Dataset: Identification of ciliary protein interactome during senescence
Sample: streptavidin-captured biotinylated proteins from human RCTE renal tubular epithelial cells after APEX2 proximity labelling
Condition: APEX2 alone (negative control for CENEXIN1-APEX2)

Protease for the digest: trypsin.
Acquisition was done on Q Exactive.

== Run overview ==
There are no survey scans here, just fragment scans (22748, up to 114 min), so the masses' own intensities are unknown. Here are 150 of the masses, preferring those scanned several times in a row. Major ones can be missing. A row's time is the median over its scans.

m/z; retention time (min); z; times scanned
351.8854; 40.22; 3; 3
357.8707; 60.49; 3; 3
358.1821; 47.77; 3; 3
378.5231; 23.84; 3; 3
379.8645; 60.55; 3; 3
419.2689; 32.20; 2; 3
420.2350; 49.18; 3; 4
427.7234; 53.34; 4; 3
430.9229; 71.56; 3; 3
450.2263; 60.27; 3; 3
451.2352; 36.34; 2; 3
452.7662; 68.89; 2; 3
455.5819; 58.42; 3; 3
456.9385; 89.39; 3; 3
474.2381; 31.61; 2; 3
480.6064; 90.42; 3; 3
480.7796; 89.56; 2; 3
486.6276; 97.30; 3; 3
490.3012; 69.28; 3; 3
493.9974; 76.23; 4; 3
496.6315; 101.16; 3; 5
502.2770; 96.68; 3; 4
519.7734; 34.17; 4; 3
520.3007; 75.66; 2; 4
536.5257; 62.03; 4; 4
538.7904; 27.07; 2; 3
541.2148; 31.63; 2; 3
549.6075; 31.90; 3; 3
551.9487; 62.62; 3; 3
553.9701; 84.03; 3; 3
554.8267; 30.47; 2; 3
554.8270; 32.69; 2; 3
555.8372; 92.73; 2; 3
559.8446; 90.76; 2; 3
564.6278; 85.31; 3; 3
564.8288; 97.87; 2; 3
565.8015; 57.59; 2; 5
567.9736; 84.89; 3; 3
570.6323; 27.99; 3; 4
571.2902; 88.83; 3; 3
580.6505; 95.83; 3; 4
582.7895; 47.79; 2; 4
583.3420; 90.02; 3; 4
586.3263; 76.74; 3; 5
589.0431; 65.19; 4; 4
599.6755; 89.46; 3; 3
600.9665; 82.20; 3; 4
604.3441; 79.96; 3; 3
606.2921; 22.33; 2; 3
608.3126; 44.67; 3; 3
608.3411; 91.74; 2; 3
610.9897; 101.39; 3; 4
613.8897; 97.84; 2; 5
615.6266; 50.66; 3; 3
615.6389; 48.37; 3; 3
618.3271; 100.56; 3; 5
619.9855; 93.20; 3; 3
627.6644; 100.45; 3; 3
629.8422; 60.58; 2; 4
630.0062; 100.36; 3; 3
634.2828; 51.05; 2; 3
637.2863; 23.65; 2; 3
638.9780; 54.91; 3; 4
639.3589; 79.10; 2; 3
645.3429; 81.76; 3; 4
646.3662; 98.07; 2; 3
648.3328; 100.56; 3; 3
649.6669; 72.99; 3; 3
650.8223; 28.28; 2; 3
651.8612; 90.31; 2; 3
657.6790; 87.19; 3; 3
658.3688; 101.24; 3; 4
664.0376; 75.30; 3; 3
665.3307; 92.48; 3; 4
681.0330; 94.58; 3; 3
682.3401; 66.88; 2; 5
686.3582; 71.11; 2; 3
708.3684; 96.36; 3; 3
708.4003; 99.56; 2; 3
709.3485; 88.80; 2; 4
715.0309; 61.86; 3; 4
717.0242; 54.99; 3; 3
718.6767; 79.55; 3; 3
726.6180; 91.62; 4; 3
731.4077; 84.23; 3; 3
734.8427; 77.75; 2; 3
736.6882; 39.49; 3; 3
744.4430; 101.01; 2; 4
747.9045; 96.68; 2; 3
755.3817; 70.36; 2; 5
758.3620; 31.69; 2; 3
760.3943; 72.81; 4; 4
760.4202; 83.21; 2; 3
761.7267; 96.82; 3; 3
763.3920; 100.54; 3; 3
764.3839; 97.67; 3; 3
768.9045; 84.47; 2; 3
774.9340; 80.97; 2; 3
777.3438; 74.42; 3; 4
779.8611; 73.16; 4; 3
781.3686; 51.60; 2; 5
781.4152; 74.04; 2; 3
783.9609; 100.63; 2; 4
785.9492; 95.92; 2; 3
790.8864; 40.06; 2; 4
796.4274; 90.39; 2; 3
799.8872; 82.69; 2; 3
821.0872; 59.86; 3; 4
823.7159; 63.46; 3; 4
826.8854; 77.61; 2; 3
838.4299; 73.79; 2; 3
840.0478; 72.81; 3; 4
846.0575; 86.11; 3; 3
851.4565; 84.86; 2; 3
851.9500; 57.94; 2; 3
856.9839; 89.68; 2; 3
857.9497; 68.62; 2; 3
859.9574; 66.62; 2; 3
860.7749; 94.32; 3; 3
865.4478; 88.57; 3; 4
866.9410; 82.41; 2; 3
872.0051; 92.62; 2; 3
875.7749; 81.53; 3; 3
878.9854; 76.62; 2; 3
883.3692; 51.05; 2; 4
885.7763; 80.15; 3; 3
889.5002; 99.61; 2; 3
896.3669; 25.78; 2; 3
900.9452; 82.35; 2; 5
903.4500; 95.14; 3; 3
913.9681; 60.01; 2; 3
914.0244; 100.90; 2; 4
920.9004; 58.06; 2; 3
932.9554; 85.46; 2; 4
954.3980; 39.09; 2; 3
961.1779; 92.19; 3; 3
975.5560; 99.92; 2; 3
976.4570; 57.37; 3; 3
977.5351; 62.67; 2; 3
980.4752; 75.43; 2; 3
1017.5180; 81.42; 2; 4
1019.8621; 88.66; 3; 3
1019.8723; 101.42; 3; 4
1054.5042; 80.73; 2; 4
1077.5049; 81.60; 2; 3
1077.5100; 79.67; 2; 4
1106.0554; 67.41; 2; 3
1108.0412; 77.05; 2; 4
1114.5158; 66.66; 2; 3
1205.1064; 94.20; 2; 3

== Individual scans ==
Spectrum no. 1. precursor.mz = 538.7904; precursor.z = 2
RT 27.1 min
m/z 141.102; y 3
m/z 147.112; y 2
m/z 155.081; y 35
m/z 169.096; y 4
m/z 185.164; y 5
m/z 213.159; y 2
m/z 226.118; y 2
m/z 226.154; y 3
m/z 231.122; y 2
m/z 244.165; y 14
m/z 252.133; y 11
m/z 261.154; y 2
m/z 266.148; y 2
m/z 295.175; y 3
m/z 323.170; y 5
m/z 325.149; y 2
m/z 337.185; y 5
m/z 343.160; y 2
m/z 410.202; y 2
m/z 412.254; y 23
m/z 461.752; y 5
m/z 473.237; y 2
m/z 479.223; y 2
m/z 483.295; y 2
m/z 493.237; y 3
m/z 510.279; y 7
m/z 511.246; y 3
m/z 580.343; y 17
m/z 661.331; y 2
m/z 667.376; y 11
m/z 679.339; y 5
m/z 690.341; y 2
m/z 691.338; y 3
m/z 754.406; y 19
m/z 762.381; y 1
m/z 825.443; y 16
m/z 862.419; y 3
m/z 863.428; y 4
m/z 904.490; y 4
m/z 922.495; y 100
Interpretation: GPPASSPAPAPK [99%]
Protein: Zyxin (ZYX, Q15942)
Identified fragments: 147.112: y1 | 244.165: y2 | 412.254: y4 | 483.295: y5 | 580.343: y6 | 667.376: y7 | 754.406: y8 | 825.443: y9 | 922.495: y10 | 461.752: y10²⁺ | 510.279: y11²⁺ | 155.081: b2 | 252.133: b3 | 323.170: b4 | 410.202: b5 | 762.381: b9 | 226.154: y2-H2O | 904.490: y10-H2O | 479.223: b6-H2O | 295.175: a4 | 141.102: int(PA-CO) | 169.096: int(PA) | 266.148: int(PPA) | 337.185: int(PAPA) | 343.160: int(PASS) | 511.246: int(PASSPA)

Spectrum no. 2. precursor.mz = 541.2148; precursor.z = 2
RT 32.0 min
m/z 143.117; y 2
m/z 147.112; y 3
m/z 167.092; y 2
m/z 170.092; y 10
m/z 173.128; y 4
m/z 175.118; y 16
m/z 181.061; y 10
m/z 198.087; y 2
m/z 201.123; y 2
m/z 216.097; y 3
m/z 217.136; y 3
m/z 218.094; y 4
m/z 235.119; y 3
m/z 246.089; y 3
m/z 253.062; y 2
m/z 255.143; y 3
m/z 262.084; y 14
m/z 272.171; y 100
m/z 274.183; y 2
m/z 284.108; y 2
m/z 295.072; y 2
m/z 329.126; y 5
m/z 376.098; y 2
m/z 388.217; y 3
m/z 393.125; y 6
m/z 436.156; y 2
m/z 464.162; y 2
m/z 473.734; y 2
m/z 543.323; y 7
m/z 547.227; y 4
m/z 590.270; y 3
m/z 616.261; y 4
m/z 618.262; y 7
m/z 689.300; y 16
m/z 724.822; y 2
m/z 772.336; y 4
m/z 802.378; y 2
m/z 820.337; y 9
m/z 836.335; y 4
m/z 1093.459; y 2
Interpretation: NM[Oxidation]MAAC[Carbamidomethyl]DPR [60%]; alternatively NMM[Oxidation]AAC[Carbamidomethyl]DPR [35%]
Too few site-determining ions to place the modification firmly.
Protein: Tubulin beta chain (TUBB, P07437) (or a close relative)
Identified fragments, assuming the first: 175.118: y1 | 272.171: y2 | 547.227: y4 | 618.262: y5 | 689.300: y6 | 820.337: y7 | 262.084: b2 | 393.125: b3 | 464.162: b4 | 255.143: y2-NH3 | 198.087: b2-CH4SO | 329.126: b3-CH4SO | 376.098: b3-NH3

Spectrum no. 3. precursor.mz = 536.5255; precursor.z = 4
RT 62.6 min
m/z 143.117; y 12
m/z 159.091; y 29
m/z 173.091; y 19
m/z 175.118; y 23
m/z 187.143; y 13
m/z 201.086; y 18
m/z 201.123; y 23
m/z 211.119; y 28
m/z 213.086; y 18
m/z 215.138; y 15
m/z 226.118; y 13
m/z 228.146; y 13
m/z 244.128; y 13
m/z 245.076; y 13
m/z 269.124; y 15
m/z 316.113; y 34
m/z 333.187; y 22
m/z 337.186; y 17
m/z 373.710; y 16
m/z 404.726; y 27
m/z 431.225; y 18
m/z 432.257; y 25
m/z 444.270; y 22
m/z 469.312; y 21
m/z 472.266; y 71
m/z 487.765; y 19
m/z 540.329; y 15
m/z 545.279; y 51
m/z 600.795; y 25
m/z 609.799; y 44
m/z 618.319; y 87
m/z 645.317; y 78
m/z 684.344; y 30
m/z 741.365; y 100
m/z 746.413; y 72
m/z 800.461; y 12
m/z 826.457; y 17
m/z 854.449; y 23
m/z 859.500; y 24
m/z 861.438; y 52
Interpretation: ARPFPDGLAEDIDKGEVSAR [99%]
Protein: Elongation factor 2 (EEF2, P13639)
Identified fragments: 175.118: y1 | 333.187: y3 | 432.257: y4 | 618.319: y6 | 746.413: y7 | 373.710: y7²⁺ | 861.438: y8 | 431.225: y8²⁺ | 487.765: y9²⁺ | 545.279: y10²⁺ | 609.799: y11²⁺ | 645.317: y12²⁺ | 228.146: b2 | 472.266: b4 | 684.344: b6 | 741.365: b7 | 854.449: b8 | 600.795: y11-H2O²⁺ | 211.119: b2-NH3 | 444.270: a4 | 826.457: a8 | 173.091: int(AE-CO) | 201.086: int(AE) | 213.086: int(PD) | 244.128: int(DK) | 245.076: int(ED) | 316.113: int(AED)

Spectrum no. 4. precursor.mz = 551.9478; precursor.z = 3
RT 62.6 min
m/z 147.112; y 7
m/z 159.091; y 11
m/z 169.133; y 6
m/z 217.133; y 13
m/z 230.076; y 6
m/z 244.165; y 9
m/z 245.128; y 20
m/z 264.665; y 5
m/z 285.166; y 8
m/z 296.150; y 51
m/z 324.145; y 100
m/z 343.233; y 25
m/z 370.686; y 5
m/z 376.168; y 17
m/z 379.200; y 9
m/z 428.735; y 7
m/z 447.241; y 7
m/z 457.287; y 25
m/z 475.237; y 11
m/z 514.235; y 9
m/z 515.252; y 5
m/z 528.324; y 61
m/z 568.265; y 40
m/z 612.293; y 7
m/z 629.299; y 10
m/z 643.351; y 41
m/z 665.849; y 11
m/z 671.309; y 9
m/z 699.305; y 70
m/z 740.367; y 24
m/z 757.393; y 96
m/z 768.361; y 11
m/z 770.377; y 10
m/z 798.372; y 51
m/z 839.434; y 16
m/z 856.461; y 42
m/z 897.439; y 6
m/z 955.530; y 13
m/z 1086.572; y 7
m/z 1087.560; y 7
Interpretation: HWPFMVVNDAGRPK [99%]
Protein: Heat shock cognate 71 kDa protein (HSPA8, P11142)
Identified fragments: 147.112: y1 | 244.165: y2 | 457.287: y4 | 528.324: y5 | 264.665: y5²⁺ | 643.351: y6 | 757.393: y7 | 379.200: y7²⁺ | 856.461: y8 | 428.735: y8²⁺ | 955.530: y9 | 1086.572: y10 | 665.849: y12²⁺ | 324.145: b2 | 568.265: b4 | 699.305: b5 | 798.372: b6 | 897.439: b7 | 740.367: y7-NH3 | 370.686: y7-NH3²⁺ | 839.434: y8-NH3 | 296.150: a2 | 671.309: a5 | 770.377: a6 | 217.133: int(PF-CO) | 230.076: int(ND) | 245.128: int(PF) | 285.166: int(AGR) | 376.168: int(PFM) | 475.237: int(PFMV) | 159.091: Imm-W

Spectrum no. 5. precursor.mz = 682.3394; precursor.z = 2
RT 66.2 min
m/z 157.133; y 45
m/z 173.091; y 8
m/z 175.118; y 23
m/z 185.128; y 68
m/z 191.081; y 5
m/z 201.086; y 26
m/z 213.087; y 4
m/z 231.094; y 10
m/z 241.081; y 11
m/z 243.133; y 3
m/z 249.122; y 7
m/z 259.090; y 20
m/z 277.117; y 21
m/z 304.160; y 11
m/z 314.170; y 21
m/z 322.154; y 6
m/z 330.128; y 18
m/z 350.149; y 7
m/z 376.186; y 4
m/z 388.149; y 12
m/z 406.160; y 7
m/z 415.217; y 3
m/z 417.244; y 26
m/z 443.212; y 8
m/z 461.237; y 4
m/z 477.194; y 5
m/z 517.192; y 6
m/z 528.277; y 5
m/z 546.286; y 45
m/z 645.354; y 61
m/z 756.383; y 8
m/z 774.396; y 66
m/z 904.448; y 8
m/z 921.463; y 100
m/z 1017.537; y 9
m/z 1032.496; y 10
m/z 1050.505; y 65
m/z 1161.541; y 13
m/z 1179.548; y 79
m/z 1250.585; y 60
Interpretation: IAEEFEVELER [99%]
Protein: Pyruvate carboxylase, mitochondrial (PC, P11498)
Identified fragments: 175.118: y1 | 304.160: y2 | 417.244: y3 | 546.286: y4 | 645.354: y5 | 774.396: y6 | 921.463: y7 | 461.237: y7²⁺ | 1050.505: y8 | 1179.548: y9 | 1250.585: y10 | 185.128: b2 | 314.170: b3 | 443.212: b4 | 528.277: y4-H2O | 756.383: y6-H2O | 1032.496: y8-H2O | 1161.541: y9-H2O | 157.133: a2 | 415.217: a4 | 173.091: int(AE-CO) | 201.086: int(AE) | 231.094: int(EE-CO) | 241.081: int(EE-H2O) | 243.133: int(EL) | 249.122: int(EF-CO) | 259.090: int(EE) | 277.117: int(EF) | 330.128: int(AEE) | 376.186: int(FEV) | 388.149: int(EEF-H2O) | 406.160: int(EEF) | 477.194: int(AEEF)

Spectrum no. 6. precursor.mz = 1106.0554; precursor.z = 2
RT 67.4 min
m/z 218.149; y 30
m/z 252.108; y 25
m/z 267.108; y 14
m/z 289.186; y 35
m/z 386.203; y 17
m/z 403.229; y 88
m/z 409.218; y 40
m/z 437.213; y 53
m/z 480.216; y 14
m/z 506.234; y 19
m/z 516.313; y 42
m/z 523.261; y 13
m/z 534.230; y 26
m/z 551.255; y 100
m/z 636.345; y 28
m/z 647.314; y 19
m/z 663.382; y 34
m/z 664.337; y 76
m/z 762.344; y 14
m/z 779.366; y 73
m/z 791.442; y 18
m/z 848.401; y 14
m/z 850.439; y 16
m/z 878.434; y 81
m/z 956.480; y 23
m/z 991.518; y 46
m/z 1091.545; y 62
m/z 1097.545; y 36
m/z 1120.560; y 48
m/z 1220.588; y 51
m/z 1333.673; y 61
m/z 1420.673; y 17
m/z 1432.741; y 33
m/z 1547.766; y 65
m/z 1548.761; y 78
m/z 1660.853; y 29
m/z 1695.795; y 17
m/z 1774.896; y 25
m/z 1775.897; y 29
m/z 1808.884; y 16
Interpretation: LGEHNIDVLEGNEQFINAAK [99%]
Protein: Trypsin (P00761, Sus scrofa), a common contaminant
Identified fragments: 218.149: y2 | 289.186: y3 | 403.229: y4 | 516.313: y5 | 663.382: y6 | 791.442: y7 | 1091.545: y10 | 1220.588: y11 | 1333.673: y12 | 1432.741: y13 | 1547.766: y14 | 1660.853: y15 | 1774.896: y16 | 956.480: y17²⁺ | 437.213: b4 | 551.255: b5 | 664.337: b6 | 779.366: b7 | 878.434: b8 | 991.518: b9 | 1120.560: b10 | 1420.673: b13 | 1695.795: b15 | 848.401: b15²⁺ | 1808.884: b16 | 386.203: y4-NH3 | 534.230: b5-NH3 | 647.314: b6-NH3 | 762.344: b7-NH3 | 409.218: a4 | 523.261: a5 | 636.345: a6 | 850.439: a8 | 1097.545: prec-NH3²⁺ | 252.108: int(HN) | 267.108: int(EH) | 480.216: int(HNID) | 1548.761: y14 isotope | 1775.897: y16 isotope

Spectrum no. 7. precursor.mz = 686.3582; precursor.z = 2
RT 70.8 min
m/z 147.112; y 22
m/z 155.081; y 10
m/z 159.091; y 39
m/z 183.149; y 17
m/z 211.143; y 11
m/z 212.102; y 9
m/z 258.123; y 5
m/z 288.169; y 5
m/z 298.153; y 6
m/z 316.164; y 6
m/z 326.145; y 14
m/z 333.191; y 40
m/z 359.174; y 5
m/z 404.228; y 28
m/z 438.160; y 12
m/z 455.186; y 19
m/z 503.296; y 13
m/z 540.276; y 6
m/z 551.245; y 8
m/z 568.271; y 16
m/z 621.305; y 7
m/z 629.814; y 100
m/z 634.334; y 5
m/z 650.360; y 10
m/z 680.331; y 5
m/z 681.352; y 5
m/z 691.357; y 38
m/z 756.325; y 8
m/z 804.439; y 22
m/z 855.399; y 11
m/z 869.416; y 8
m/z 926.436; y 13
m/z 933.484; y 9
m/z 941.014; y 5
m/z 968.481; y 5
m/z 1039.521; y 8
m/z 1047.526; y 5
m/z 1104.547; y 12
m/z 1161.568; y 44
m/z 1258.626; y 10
Interpretation: LPGGNEIGMVAWK [99%]
Protein: Acetyl-CoA carboxylase 1 (ACACA, Q13085)
Identified fragments: 147.112: y1 | 333.191: y2 | 404.228: y3 | 503.296: y4 | 634.334: y5 | 691.357: y6 | 804.439: y7 | 933.484: y8 | 1047.526: y9 | 1104.547: y10 | 1161.568: y11 | 1258.626: y12 | 629.814: y12²⁺ | 211.143: b2 | 568.271: b6 | 681.352: b7 | 869.416: b9 | 968.481: b10 | 1039.521: b11 | 316.164: y2-NH3 | 621.305: y12-NH3²⁺ | 551.245: b6-NH3 | 183.149: a2 | 540.276: a6 | 155.081: int(PG) | 212.102: int(PGG) | 258.123: int(AW) | 326.145: int(PGGN) | 359.174: int(GMVA) | 455.186: int(PGGNE) | 159.091: Imm-W

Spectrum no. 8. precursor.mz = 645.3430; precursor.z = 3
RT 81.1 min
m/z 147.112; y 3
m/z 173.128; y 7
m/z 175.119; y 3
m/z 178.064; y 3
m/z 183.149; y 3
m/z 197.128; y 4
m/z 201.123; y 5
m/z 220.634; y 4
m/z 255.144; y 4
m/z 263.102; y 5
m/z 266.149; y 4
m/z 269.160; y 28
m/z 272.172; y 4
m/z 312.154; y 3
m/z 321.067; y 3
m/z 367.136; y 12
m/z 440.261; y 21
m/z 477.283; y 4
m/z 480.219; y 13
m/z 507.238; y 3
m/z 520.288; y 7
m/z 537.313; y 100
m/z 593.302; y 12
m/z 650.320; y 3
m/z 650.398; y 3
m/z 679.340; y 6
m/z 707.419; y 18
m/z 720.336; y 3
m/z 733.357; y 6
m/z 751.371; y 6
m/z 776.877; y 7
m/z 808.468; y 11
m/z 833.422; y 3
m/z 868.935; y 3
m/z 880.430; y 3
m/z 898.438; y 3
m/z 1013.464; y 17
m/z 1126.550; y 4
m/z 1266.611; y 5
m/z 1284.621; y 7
Interpretation: DNHLLGTFDLTGIPPAPR [99%]
Protein: Endoplasmic reticulum chaperone BiP (HSPA5, P11021)
Identified fragments: 175.119: y1 | 272.172: y2 | 440.261: y4 | 220.634: y4²⁺ | 537.313: y5 | 269.160: y5²⁺ | 650.398: y6 | 707.419: y7 | 808.468: y8 | 367.136: b3 | 480.219: b4 | 593.302: b5 | 650.320: b6 | 751.371: b7 | 898.438: b8 | 1013.464: b9 | 507.238: b9²⁺ | 1126.550: b10 | 1284.621: b12 | 255.144: y2-NH3 | 520.288: y5-NH3 | 733.357: b7-H2O | 880.430: b8-H2O | 1266.611: b12-H2O | 263.102: int(FD) | 266.149: int(PPA)

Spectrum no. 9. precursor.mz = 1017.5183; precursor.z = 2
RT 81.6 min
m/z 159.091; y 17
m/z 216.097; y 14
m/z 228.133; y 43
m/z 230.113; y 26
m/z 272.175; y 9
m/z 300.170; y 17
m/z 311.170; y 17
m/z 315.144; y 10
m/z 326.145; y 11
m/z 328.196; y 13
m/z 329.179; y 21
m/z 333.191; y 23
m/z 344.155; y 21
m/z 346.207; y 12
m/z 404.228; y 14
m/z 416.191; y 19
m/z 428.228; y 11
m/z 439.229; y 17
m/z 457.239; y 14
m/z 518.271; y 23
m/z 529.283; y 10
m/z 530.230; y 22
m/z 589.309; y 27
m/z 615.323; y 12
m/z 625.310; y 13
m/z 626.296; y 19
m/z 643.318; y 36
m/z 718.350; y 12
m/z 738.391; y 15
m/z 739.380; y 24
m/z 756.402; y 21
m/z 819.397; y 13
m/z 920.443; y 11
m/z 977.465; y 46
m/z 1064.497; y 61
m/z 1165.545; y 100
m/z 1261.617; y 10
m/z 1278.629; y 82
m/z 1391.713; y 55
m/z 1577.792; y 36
Interpretation: INTQWLLTSGTTEANAWK [99%]
Protein: Streptavidin (P22629, Streptomyces avidinii), a common contaminant
Identified fragments: 333.191: y2 | 404.228: y3 | 518.271: y4 | 589.309: y5 | 718.350: y6 | 819.397: y7 | 920.443: y8 | 977.465: y9 | 1064.497: y10 | 1165.545: y11 | 1278.629: y12 | 1391.713: y13 | 1577.792: y14 | 228.133: b2 | 329.179: b3 | 457.239: b4 | 643.318: b5 | 756.402: b6 | 311.170: b3-H2O | 439.229: b4-H2O | 625.310: b5-H2O | 626.296: b5-NH3 | 738.391: b6-H2O | 739.380: b6-NH3 | 615.323: a5 | 216.097: int(NT) | 230.113: int(TQ) | 272.175: int(WL-CO) | 300.170: int(WL) | 315.144: int(QW) | 326.145: int(NTQ-H2O) | 344.155: int(NTQ) | 416.191: int(TQW) | 428.228: int(QWL) | 530.230: int(NTQW) | 159.091: Imm-W

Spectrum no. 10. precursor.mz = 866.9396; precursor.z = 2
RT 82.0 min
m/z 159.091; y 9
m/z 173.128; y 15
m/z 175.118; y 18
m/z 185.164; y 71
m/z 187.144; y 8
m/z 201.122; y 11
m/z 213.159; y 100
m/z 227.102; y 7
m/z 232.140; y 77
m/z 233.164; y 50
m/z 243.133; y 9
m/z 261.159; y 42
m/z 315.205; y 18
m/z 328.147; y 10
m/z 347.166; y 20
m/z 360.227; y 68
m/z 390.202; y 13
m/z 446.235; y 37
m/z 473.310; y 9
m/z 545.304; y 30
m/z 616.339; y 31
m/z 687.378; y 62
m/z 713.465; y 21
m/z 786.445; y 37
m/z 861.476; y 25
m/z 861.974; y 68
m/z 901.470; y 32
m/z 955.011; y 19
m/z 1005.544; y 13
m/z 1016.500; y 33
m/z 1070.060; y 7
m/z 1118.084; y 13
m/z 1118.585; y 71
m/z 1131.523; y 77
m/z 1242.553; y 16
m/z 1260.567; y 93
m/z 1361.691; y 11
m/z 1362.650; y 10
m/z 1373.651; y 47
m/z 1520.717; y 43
Interpretation: VIFLEDDDVAAVVDGR [99%]
Protein: Glutamine--fructose-6-phosphate aminotransferase [isomerizing] 1 (GFPT1, Q06210)
Identified fragments: 175.118: y1 | 232.140: y2 | 347.166: y3 | 446.235: y4 | 545.304: y5 | 616.339: y6 | 687.378: y7 | 786.445: y8 | 901.470: y9 | 1016.500: y10 | 1131.523: y11 | 1260.567: y12 | 1373.651: y13 | 1520.717: y14 | 213.159: b2 | 360.227: b3 | 473.310: b4 | 1242.553: y12-H2O | 185.164: a2 | 233.164: int(IF-CO) | 243.133: int(LE) | 261.159: int(IF) | 390.202: int(FLE)

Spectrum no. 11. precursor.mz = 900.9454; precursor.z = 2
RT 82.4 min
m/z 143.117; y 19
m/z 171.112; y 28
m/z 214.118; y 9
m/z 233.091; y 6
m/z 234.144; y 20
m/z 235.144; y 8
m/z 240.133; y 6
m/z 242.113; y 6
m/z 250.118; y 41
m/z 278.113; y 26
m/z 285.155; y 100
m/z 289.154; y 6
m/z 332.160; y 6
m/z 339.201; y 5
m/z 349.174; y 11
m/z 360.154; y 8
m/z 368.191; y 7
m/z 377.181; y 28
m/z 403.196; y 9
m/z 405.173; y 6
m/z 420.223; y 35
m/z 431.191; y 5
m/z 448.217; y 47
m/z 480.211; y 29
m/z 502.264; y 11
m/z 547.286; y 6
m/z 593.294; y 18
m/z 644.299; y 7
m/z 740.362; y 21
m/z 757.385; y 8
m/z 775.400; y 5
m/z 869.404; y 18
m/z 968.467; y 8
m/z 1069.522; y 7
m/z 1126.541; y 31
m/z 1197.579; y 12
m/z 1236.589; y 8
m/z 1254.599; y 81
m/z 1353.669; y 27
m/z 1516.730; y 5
Interpretation: AVNYVGAGTVEFIMDSK [99%]
Protein: Methylcrotonoyl-CoA carboxylase subunit alpha, mitochondrial (MCCC1, Q96RQ3)
Identified fragments: 234.144: y2 | 349.174: y3 | 480.211: y4 | 593.294: y5 | 740.362: y6 | 869.404: y7 | 968.467: y8 | 1069.522: y9 | 1126.541: y10 | 1197.579: y11 | 1254.599: y12 | 1353.669: y13 | 1516.730: y14 | 171.112: b2 | 285.155: b3 | 448.217: b4 | 547.286: b5 | 1236.589: y12-H2O | 431.191: b4-NH3 | 143.117: a2 | 420.223: a4 | 214.118: int(VN) | 250.118: int(NY-CO) | 278.113: int(NY) | 377.181: int(VNY)

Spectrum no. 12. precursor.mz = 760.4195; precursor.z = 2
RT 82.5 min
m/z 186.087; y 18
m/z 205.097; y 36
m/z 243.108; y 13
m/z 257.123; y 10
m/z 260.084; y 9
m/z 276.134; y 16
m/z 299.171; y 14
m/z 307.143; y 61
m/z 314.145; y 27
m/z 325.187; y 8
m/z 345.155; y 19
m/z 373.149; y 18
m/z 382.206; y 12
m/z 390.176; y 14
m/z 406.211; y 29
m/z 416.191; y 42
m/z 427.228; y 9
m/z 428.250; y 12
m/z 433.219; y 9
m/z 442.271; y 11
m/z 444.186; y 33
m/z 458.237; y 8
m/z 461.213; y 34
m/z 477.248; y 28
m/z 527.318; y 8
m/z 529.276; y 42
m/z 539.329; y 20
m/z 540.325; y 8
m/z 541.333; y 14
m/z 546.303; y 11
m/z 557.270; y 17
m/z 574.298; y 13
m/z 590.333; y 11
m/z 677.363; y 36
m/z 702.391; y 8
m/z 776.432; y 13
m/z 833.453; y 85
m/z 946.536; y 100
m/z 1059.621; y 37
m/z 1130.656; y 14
Interpretation: FGANAILGVSLAVC[Carbamidomethyl]K [99%]
Protein: Alpha-enolase (ENO1, P06733) (or a close relative)
Identified fragments: 307.143: y2 | 406.211: y3 | 477.248: y4 | 590.333: y5 | 677.363: y6 | 776.432: y7 | 833.453: y8 | 946.536: y9 | 1059.621: y10 | 1130.656: y11 | 205.097: b2 | 276.134: b3 | 390.176: b4 | 461.213: b5 | 574.298: b6 | 373.149: b4-NH3 | 444.186: b5-NH3 | 557.270: b6-NH3 | 433.219: a5 | 546.303: a6 | 186.087: int(AN) | 243.108: int(GAN) | 257.123: int(ANA) | 299.171: int(NAI) | 314.145: int(GANA)

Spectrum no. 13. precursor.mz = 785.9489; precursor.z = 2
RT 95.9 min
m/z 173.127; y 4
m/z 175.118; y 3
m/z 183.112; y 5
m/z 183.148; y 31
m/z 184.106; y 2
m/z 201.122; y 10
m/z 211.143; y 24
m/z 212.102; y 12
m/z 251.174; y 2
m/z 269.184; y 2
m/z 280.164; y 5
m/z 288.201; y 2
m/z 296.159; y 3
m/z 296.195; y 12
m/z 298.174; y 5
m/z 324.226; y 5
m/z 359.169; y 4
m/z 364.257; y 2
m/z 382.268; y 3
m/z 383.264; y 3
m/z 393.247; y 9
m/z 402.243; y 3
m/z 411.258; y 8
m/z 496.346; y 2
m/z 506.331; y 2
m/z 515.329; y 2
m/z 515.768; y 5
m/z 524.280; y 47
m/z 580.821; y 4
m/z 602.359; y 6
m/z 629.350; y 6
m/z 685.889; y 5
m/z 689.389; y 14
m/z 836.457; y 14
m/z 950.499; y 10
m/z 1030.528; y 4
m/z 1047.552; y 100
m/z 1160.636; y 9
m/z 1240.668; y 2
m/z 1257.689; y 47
Interpretation: ISLPLPNFSSLNLR [99%]
Protein: Vimentin (VIM, P08670)
Identified fragments: 175.118: y1 | 288.201: y2 | 402.243: y3 | 515.329: y4 | 602.359: y5 | 689.389: y6 | 836.457: y7 | 950.499: y8 | 1047.552: y9 | 524.280: y9²⁺ | 1160.636: y10 | 580.821: y10²⁺ | 1257.689: y11 | 629.350: y11²⁺ | 685.889: y12²⁺ | 201.122: b2 | 411.258: b4 | 1030.528: y9-NH3 | 515.768: y9-NH3²⁺ | 1240.668: y11-NH3 | 183.112: b2-H2O | 296.195: b3-H2O | 393.247: b4-H2O | 506.331: b5-H2O | 173.127: a2 | 383.264: a4 | 183.148: int(LP-CO) | 184.106: int(PN-CO) | 211.143: int(LP) | 212.102: int(PN) | 280.164: int(SLP-H2O) | 298.174: int(SLP) | 324.226: int(LPL) | 359.169: int(PNF)

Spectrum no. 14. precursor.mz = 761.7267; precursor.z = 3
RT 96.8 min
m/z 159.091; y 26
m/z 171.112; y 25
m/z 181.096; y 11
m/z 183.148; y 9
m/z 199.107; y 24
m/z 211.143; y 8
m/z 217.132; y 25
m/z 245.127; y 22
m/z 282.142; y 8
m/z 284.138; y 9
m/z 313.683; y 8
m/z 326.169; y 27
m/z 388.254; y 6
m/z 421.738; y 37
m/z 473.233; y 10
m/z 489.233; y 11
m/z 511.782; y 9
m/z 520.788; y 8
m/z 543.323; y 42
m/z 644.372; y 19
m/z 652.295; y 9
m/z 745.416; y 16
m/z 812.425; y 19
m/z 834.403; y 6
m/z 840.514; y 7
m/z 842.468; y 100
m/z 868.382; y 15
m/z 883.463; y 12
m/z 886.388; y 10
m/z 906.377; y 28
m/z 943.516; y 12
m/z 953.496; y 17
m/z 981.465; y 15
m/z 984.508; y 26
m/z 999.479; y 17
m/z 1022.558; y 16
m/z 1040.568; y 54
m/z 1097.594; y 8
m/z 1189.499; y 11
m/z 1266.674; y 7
Interpretation: FPLDYYSIPFPTPTTPLTGR [99%]
Protein: Ubiquitin-associated protein 2-like (UBAP2L, Q14157)
Identified fragments: 543.323: y5 | 644.372: y6 | 745.416: y7 | 842.468: y8 | 421.738: y8²⁺ | 943.516: y9 | 1040.568: y10 | 520.788: y10²⁺ | 245.127: b2 | 473.233: b4 | 886.388: b7 | 999.479: b8 | 313.683: y6-H2O²⁺ | 1022.558: y10-H2O | 511.782: y10-H2O²⁺ | 1266.674: y12-H2O | 868.382: b7-H2O | 981.465: b8-H2O | 217.132: a2 | 171.112: int(PT-CO) | 181.096: int(PT-H2O) | 183.148: int(PL-CO) | 199.107: int(PT) | 211.143: int(PL) | 326.169: int(PLD) | 489.233: int(PLDY) | 652.295: int(PLDYY)

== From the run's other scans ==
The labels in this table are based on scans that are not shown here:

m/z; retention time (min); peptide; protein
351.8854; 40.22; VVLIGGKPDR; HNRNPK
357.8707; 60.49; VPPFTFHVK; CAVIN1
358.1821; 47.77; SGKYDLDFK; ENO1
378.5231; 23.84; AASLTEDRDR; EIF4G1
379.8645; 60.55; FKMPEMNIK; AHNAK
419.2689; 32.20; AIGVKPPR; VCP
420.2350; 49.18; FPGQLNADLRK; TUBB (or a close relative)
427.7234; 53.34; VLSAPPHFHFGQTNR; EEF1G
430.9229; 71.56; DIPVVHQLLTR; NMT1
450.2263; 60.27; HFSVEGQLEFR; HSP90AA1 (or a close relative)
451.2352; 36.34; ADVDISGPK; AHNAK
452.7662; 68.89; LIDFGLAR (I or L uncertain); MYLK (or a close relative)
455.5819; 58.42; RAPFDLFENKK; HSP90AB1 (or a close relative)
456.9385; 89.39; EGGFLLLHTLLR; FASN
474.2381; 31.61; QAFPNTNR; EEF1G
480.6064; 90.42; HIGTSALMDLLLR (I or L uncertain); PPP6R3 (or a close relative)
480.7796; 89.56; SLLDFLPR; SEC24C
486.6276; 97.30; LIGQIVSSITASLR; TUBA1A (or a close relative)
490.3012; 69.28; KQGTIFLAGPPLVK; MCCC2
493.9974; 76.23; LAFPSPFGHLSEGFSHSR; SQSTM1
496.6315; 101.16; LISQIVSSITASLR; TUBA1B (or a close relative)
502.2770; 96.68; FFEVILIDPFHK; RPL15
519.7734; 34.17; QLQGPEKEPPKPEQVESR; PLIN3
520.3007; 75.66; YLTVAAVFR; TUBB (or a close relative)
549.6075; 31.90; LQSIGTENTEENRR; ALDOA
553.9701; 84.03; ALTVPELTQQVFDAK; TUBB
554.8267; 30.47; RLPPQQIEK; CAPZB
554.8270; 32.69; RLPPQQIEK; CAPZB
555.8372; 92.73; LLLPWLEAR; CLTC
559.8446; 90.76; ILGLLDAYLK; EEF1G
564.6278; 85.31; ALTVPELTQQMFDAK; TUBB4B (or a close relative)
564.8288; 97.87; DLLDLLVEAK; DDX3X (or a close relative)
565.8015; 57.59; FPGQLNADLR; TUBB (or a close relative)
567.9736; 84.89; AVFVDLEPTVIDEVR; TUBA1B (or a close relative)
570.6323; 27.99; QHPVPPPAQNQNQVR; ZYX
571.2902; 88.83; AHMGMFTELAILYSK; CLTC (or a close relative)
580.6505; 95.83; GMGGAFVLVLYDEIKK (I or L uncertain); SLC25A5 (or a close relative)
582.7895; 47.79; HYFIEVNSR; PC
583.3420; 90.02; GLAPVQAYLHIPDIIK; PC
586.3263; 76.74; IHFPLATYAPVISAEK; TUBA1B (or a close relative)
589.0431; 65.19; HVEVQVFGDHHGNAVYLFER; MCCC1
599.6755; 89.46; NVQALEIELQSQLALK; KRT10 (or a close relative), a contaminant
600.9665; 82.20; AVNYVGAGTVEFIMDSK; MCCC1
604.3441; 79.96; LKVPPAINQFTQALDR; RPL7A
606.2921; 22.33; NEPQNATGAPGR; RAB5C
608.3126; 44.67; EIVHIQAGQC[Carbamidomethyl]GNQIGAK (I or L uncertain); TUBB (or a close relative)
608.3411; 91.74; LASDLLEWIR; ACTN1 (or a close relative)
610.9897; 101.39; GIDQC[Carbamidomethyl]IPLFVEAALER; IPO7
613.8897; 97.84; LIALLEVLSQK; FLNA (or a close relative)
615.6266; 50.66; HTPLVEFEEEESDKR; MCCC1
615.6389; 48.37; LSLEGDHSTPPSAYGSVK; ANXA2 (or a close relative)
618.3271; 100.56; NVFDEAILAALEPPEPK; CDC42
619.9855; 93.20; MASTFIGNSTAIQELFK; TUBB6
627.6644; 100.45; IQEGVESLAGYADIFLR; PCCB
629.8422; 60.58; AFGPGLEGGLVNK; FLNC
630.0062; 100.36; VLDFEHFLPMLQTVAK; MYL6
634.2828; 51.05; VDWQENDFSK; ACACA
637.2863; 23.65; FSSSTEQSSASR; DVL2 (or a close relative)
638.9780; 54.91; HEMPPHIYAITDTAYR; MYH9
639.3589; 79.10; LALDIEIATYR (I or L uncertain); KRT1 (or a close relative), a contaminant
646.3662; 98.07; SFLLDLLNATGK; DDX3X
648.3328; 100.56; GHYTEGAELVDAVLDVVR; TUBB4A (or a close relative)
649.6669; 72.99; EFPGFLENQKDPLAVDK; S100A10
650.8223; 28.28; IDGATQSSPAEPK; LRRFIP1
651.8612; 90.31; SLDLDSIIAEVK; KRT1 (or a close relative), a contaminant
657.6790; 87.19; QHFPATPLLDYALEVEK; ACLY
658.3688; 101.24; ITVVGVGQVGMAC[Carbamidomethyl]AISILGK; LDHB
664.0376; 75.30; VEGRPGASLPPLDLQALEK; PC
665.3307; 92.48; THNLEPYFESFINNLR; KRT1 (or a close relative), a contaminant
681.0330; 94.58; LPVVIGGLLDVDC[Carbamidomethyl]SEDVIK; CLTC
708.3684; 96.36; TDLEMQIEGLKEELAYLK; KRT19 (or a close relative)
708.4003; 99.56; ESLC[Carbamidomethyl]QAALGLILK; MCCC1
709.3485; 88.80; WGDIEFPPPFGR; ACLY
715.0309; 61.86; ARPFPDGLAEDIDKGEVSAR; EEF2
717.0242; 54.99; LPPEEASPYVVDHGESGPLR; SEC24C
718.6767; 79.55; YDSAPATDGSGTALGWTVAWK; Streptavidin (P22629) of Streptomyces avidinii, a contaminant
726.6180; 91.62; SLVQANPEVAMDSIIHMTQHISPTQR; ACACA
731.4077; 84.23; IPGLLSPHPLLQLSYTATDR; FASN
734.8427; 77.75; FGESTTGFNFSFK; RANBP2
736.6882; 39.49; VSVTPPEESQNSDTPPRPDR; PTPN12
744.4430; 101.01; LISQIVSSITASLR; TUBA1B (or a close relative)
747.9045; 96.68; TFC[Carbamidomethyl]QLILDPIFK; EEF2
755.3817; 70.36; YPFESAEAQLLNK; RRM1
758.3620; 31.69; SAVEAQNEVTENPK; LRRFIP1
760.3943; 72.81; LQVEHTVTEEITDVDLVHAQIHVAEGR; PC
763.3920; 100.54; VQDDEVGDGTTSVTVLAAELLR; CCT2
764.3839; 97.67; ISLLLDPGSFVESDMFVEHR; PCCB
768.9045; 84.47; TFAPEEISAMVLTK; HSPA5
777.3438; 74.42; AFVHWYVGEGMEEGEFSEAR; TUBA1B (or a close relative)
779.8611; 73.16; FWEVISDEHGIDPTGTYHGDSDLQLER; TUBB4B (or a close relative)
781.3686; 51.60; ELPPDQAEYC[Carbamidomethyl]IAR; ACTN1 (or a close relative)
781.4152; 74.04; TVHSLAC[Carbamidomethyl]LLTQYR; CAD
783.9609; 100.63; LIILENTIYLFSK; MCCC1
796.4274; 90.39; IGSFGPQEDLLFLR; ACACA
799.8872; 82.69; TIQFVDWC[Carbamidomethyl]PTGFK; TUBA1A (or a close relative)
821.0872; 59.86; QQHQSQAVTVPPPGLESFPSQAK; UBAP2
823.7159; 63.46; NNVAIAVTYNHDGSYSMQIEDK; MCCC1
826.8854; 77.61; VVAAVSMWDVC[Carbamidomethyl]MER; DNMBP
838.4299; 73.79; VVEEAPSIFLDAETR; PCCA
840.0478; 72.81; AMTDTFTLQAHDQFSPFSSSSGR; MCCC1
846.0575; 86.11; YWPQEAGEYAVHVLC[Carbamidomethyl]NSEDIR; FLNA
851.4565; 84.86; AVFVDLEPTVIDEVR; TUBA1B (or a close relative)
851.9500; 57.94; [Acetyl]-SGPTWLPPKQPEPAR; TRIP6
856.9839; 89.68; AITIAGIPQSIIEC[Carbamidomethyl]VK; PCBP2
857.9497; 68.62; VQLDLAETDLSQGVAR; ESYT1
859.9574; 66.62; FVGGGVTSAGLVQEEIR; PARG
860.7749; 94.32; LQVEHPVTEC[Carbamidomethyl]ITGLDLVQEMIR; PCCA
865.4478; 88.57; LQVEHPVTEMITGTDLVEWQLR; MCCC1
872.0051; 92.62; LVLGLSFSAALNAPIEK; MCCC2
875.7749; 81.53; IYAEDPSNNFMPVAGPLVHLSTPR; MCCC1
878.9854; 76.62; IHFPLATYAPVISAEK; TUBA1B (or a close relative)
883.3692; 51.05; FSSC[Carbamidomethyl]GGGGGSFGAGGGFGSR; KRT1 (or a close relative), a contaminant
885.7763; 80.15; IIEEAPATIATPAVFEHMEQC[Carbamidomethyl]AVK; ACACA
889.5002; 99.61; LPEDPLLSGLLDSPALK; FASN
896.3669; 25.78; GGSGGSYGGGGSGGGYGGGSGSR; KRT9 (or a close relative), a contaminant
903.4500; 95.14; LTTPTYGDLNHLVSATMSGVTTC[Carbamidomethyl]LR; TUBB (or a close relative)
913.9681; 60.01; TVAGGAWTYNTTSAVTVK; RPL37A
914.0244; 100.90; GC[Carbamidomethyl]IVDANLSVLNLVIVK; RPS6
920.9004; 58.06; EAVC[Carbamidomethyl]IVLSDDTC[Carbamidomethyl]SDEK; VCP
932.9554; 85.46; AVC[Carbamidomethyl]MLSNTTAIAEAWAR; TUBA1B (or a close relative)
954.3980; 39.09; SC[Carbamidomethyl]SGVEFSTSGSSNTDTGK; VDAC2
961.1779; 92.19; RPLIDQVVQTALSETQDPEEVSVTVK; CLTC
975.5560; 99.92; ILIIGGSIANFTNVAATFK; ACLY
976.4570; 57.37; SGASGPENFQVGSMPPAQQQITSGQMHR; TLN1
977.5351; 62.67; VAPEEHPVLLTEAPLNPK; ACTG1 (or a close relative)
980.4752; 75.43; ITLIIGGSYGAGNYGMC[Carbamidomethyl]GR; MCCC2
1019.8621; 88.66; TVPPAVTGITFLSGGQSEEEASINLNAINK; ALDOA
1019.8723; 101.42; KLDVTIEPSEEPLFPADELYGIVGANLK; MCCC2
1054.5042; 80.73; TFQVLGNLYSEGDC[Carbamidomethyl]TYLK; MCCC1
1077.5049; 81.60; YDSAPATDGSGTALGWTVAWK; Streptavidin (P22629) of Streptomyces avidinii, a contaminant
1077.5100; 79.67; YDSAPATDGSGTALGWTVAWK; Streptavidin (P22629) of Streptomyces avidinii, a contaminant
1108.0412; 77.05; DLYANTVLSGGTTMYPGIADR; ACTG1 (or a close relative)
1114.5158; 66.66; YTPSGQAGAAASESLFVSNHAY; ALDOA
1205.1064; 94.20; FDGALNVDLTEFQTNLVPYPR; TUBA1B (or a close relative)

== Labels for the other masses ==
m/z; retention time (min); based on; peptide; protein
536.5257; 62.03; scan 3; ARPFPDGLAEDIDKGEVSAR; EEF2
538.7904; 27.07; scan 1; GPPASSPAPAPK; ZYX
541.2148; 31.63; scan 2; NM[Oxidation]MAAC[Carbamidomethyl]DPR (site uncertain); TUBB (or a close relative)
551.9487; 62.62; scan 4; HWPFMVVNDAGRPK; HSPA8
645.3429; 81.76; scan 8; DNHLLGTFDLTGIPPAPR; HSPA5
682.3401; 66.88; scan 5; IAEEFEVELER; PC
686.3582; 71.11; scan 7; LPGGNEIGMVAWK; ACACA
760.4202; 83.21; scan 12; FGANAILGVSLAVC[Carbamidomethyl]K; ENO1 (or a close relative)
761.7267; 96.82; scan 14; FPLDYYSIPFPTPTTPLTGR; UBAP2L
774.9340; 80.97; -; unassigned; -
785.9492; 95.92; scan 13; ISLPLPNFSSLNLR; VIM
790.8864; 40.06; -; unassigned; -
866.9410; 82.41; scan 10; VIFLEDDDVAAVVDGR; GFPT1
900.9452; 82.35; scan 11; AVNYVGAGTVEFIMDSK; MCCC1
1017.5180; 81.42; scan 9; INTQWLLTSGTTEANAWK; Streptavidin (P22629) of Streptomyces avidinii, a contaminant
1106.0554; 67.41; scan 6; LGEHNIDVLEGNEQFINAAK; Trypsin (P00761) of Sus scrofa, a contaminant

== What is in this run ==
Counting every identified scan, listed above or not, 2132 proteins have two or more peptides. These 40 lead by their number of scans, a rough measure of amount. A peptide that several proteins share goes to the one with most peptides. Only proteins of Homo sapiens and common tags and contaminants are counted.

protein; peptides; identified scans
Filamin-A (FLNA, P21333); 143; 290
Acetyl-CoA carboxylase 1 (ACACA, Q13085); 129; 286
Myosin-9 (MYH9, P35579); 120; 216
Pyruvate carboxylase, mitochondrial (PC, P11498); 58; 200
Neuroblast differentiation-associated protein AHNAK (AHNAK, Q09666); 154; 181
Fatty acid synthase (FASN, P49327); 100; 173
Filamin-B (FLNB, O75369); 99; 155
Clathrin heavy chain 1 (CLTC, Q00610); 74; 148
Talin-1 (TLN1, Q9Y490); 93; 142
Actin, cytoplasmic 2 (ACTG1, P63261); 22; 139
Filamin-C (FLNC, Q14315); 88; 135
Cytoplasmic dynein 1 heavy chain 1 (DYNC1H1, Q14204); 119; 131
Alpha-actinin-1 (ACTN1, P12814); 61; 131
Methylcrotonoyl-CoA carboxylase subunit alpha, mitochondrial (MCCC1, Q96RQ3); 35; 130
Tubulin alpha-1B chain (TUBA1B, P68363) (or a close relative); 28; 124
Tubulin beta chain (TUBB, P07437); 29; 116
DNA-dependent protein kinase catalytic subunit (PRKDC, P78527); 89; 103
Transitional endoplasmic reticulum ATPase (VCP, P55072); 45; 96
Elongation factor 2 (EEF2, P13639); 43; 96
E3 ubiquitin-protein ligase RNF213 (RNF213, Q63HN8); 89; 94
Propionyl-CoA carboxylase alpha chain, mitochondrial (PCCA, P05165); 43; 91
Ribonucleoside-diphosphate reductase large subunit (RRM1, P23921); 38; 86
Keratin, type II cytoskeletal 1 (KRT1, P04264), a common contaminant; 44; 85
Methylcrotonoyl-CoA carboxylase beta chain, mitochondrial (MCCC2, Q9HCC0); 29; 84
ATP-citrate synthase (ACLY, P53396); 44; 79
Heat shock cognate 71 kDa protein (HSPA8, P11142); 35; 77
Ras GTPase-activating-like protein IQGAP1 (IQGAP1, P46940); 60; 72
Heat shock protein HSP 90-alpha (HSP90AA1, P07900); 39; 70
Alpha-actinin-4 (ACTN4, O43707); 39; 69
Multifunctional protein CAD (CAD, P27708); 53; 66
Eukaryotic translation initiation factor 4 gamma 1 (EIF4G1, Q04637); 49; 65
182 kDa tankyrase-1-binding protein (TNKS1BP1, Q9C0C2); 54; 64
Pyruvate kinase PKM (PKM, P14618); 29; 64
Alpha-enolase (ENO1, P06733); 28; 64
Myosin light chain kinase, smooth muscle (MYLK, Q15746); 49; 63
Vimentin (VIM, P08670); 36; 62
Acetyl-CoA carboxylase 2 (ACACB, O00763); 50; 57
Microtubule-associated protein 4 (MAP4, P27816); 41; 56
E3 ubiquitin-protein ligase HUWE1 (HUWE1, Q7Z6Z7); 51; 55
E3 SUMO-protein ligase RanBP2 (RANBP2, P49792); 51; 54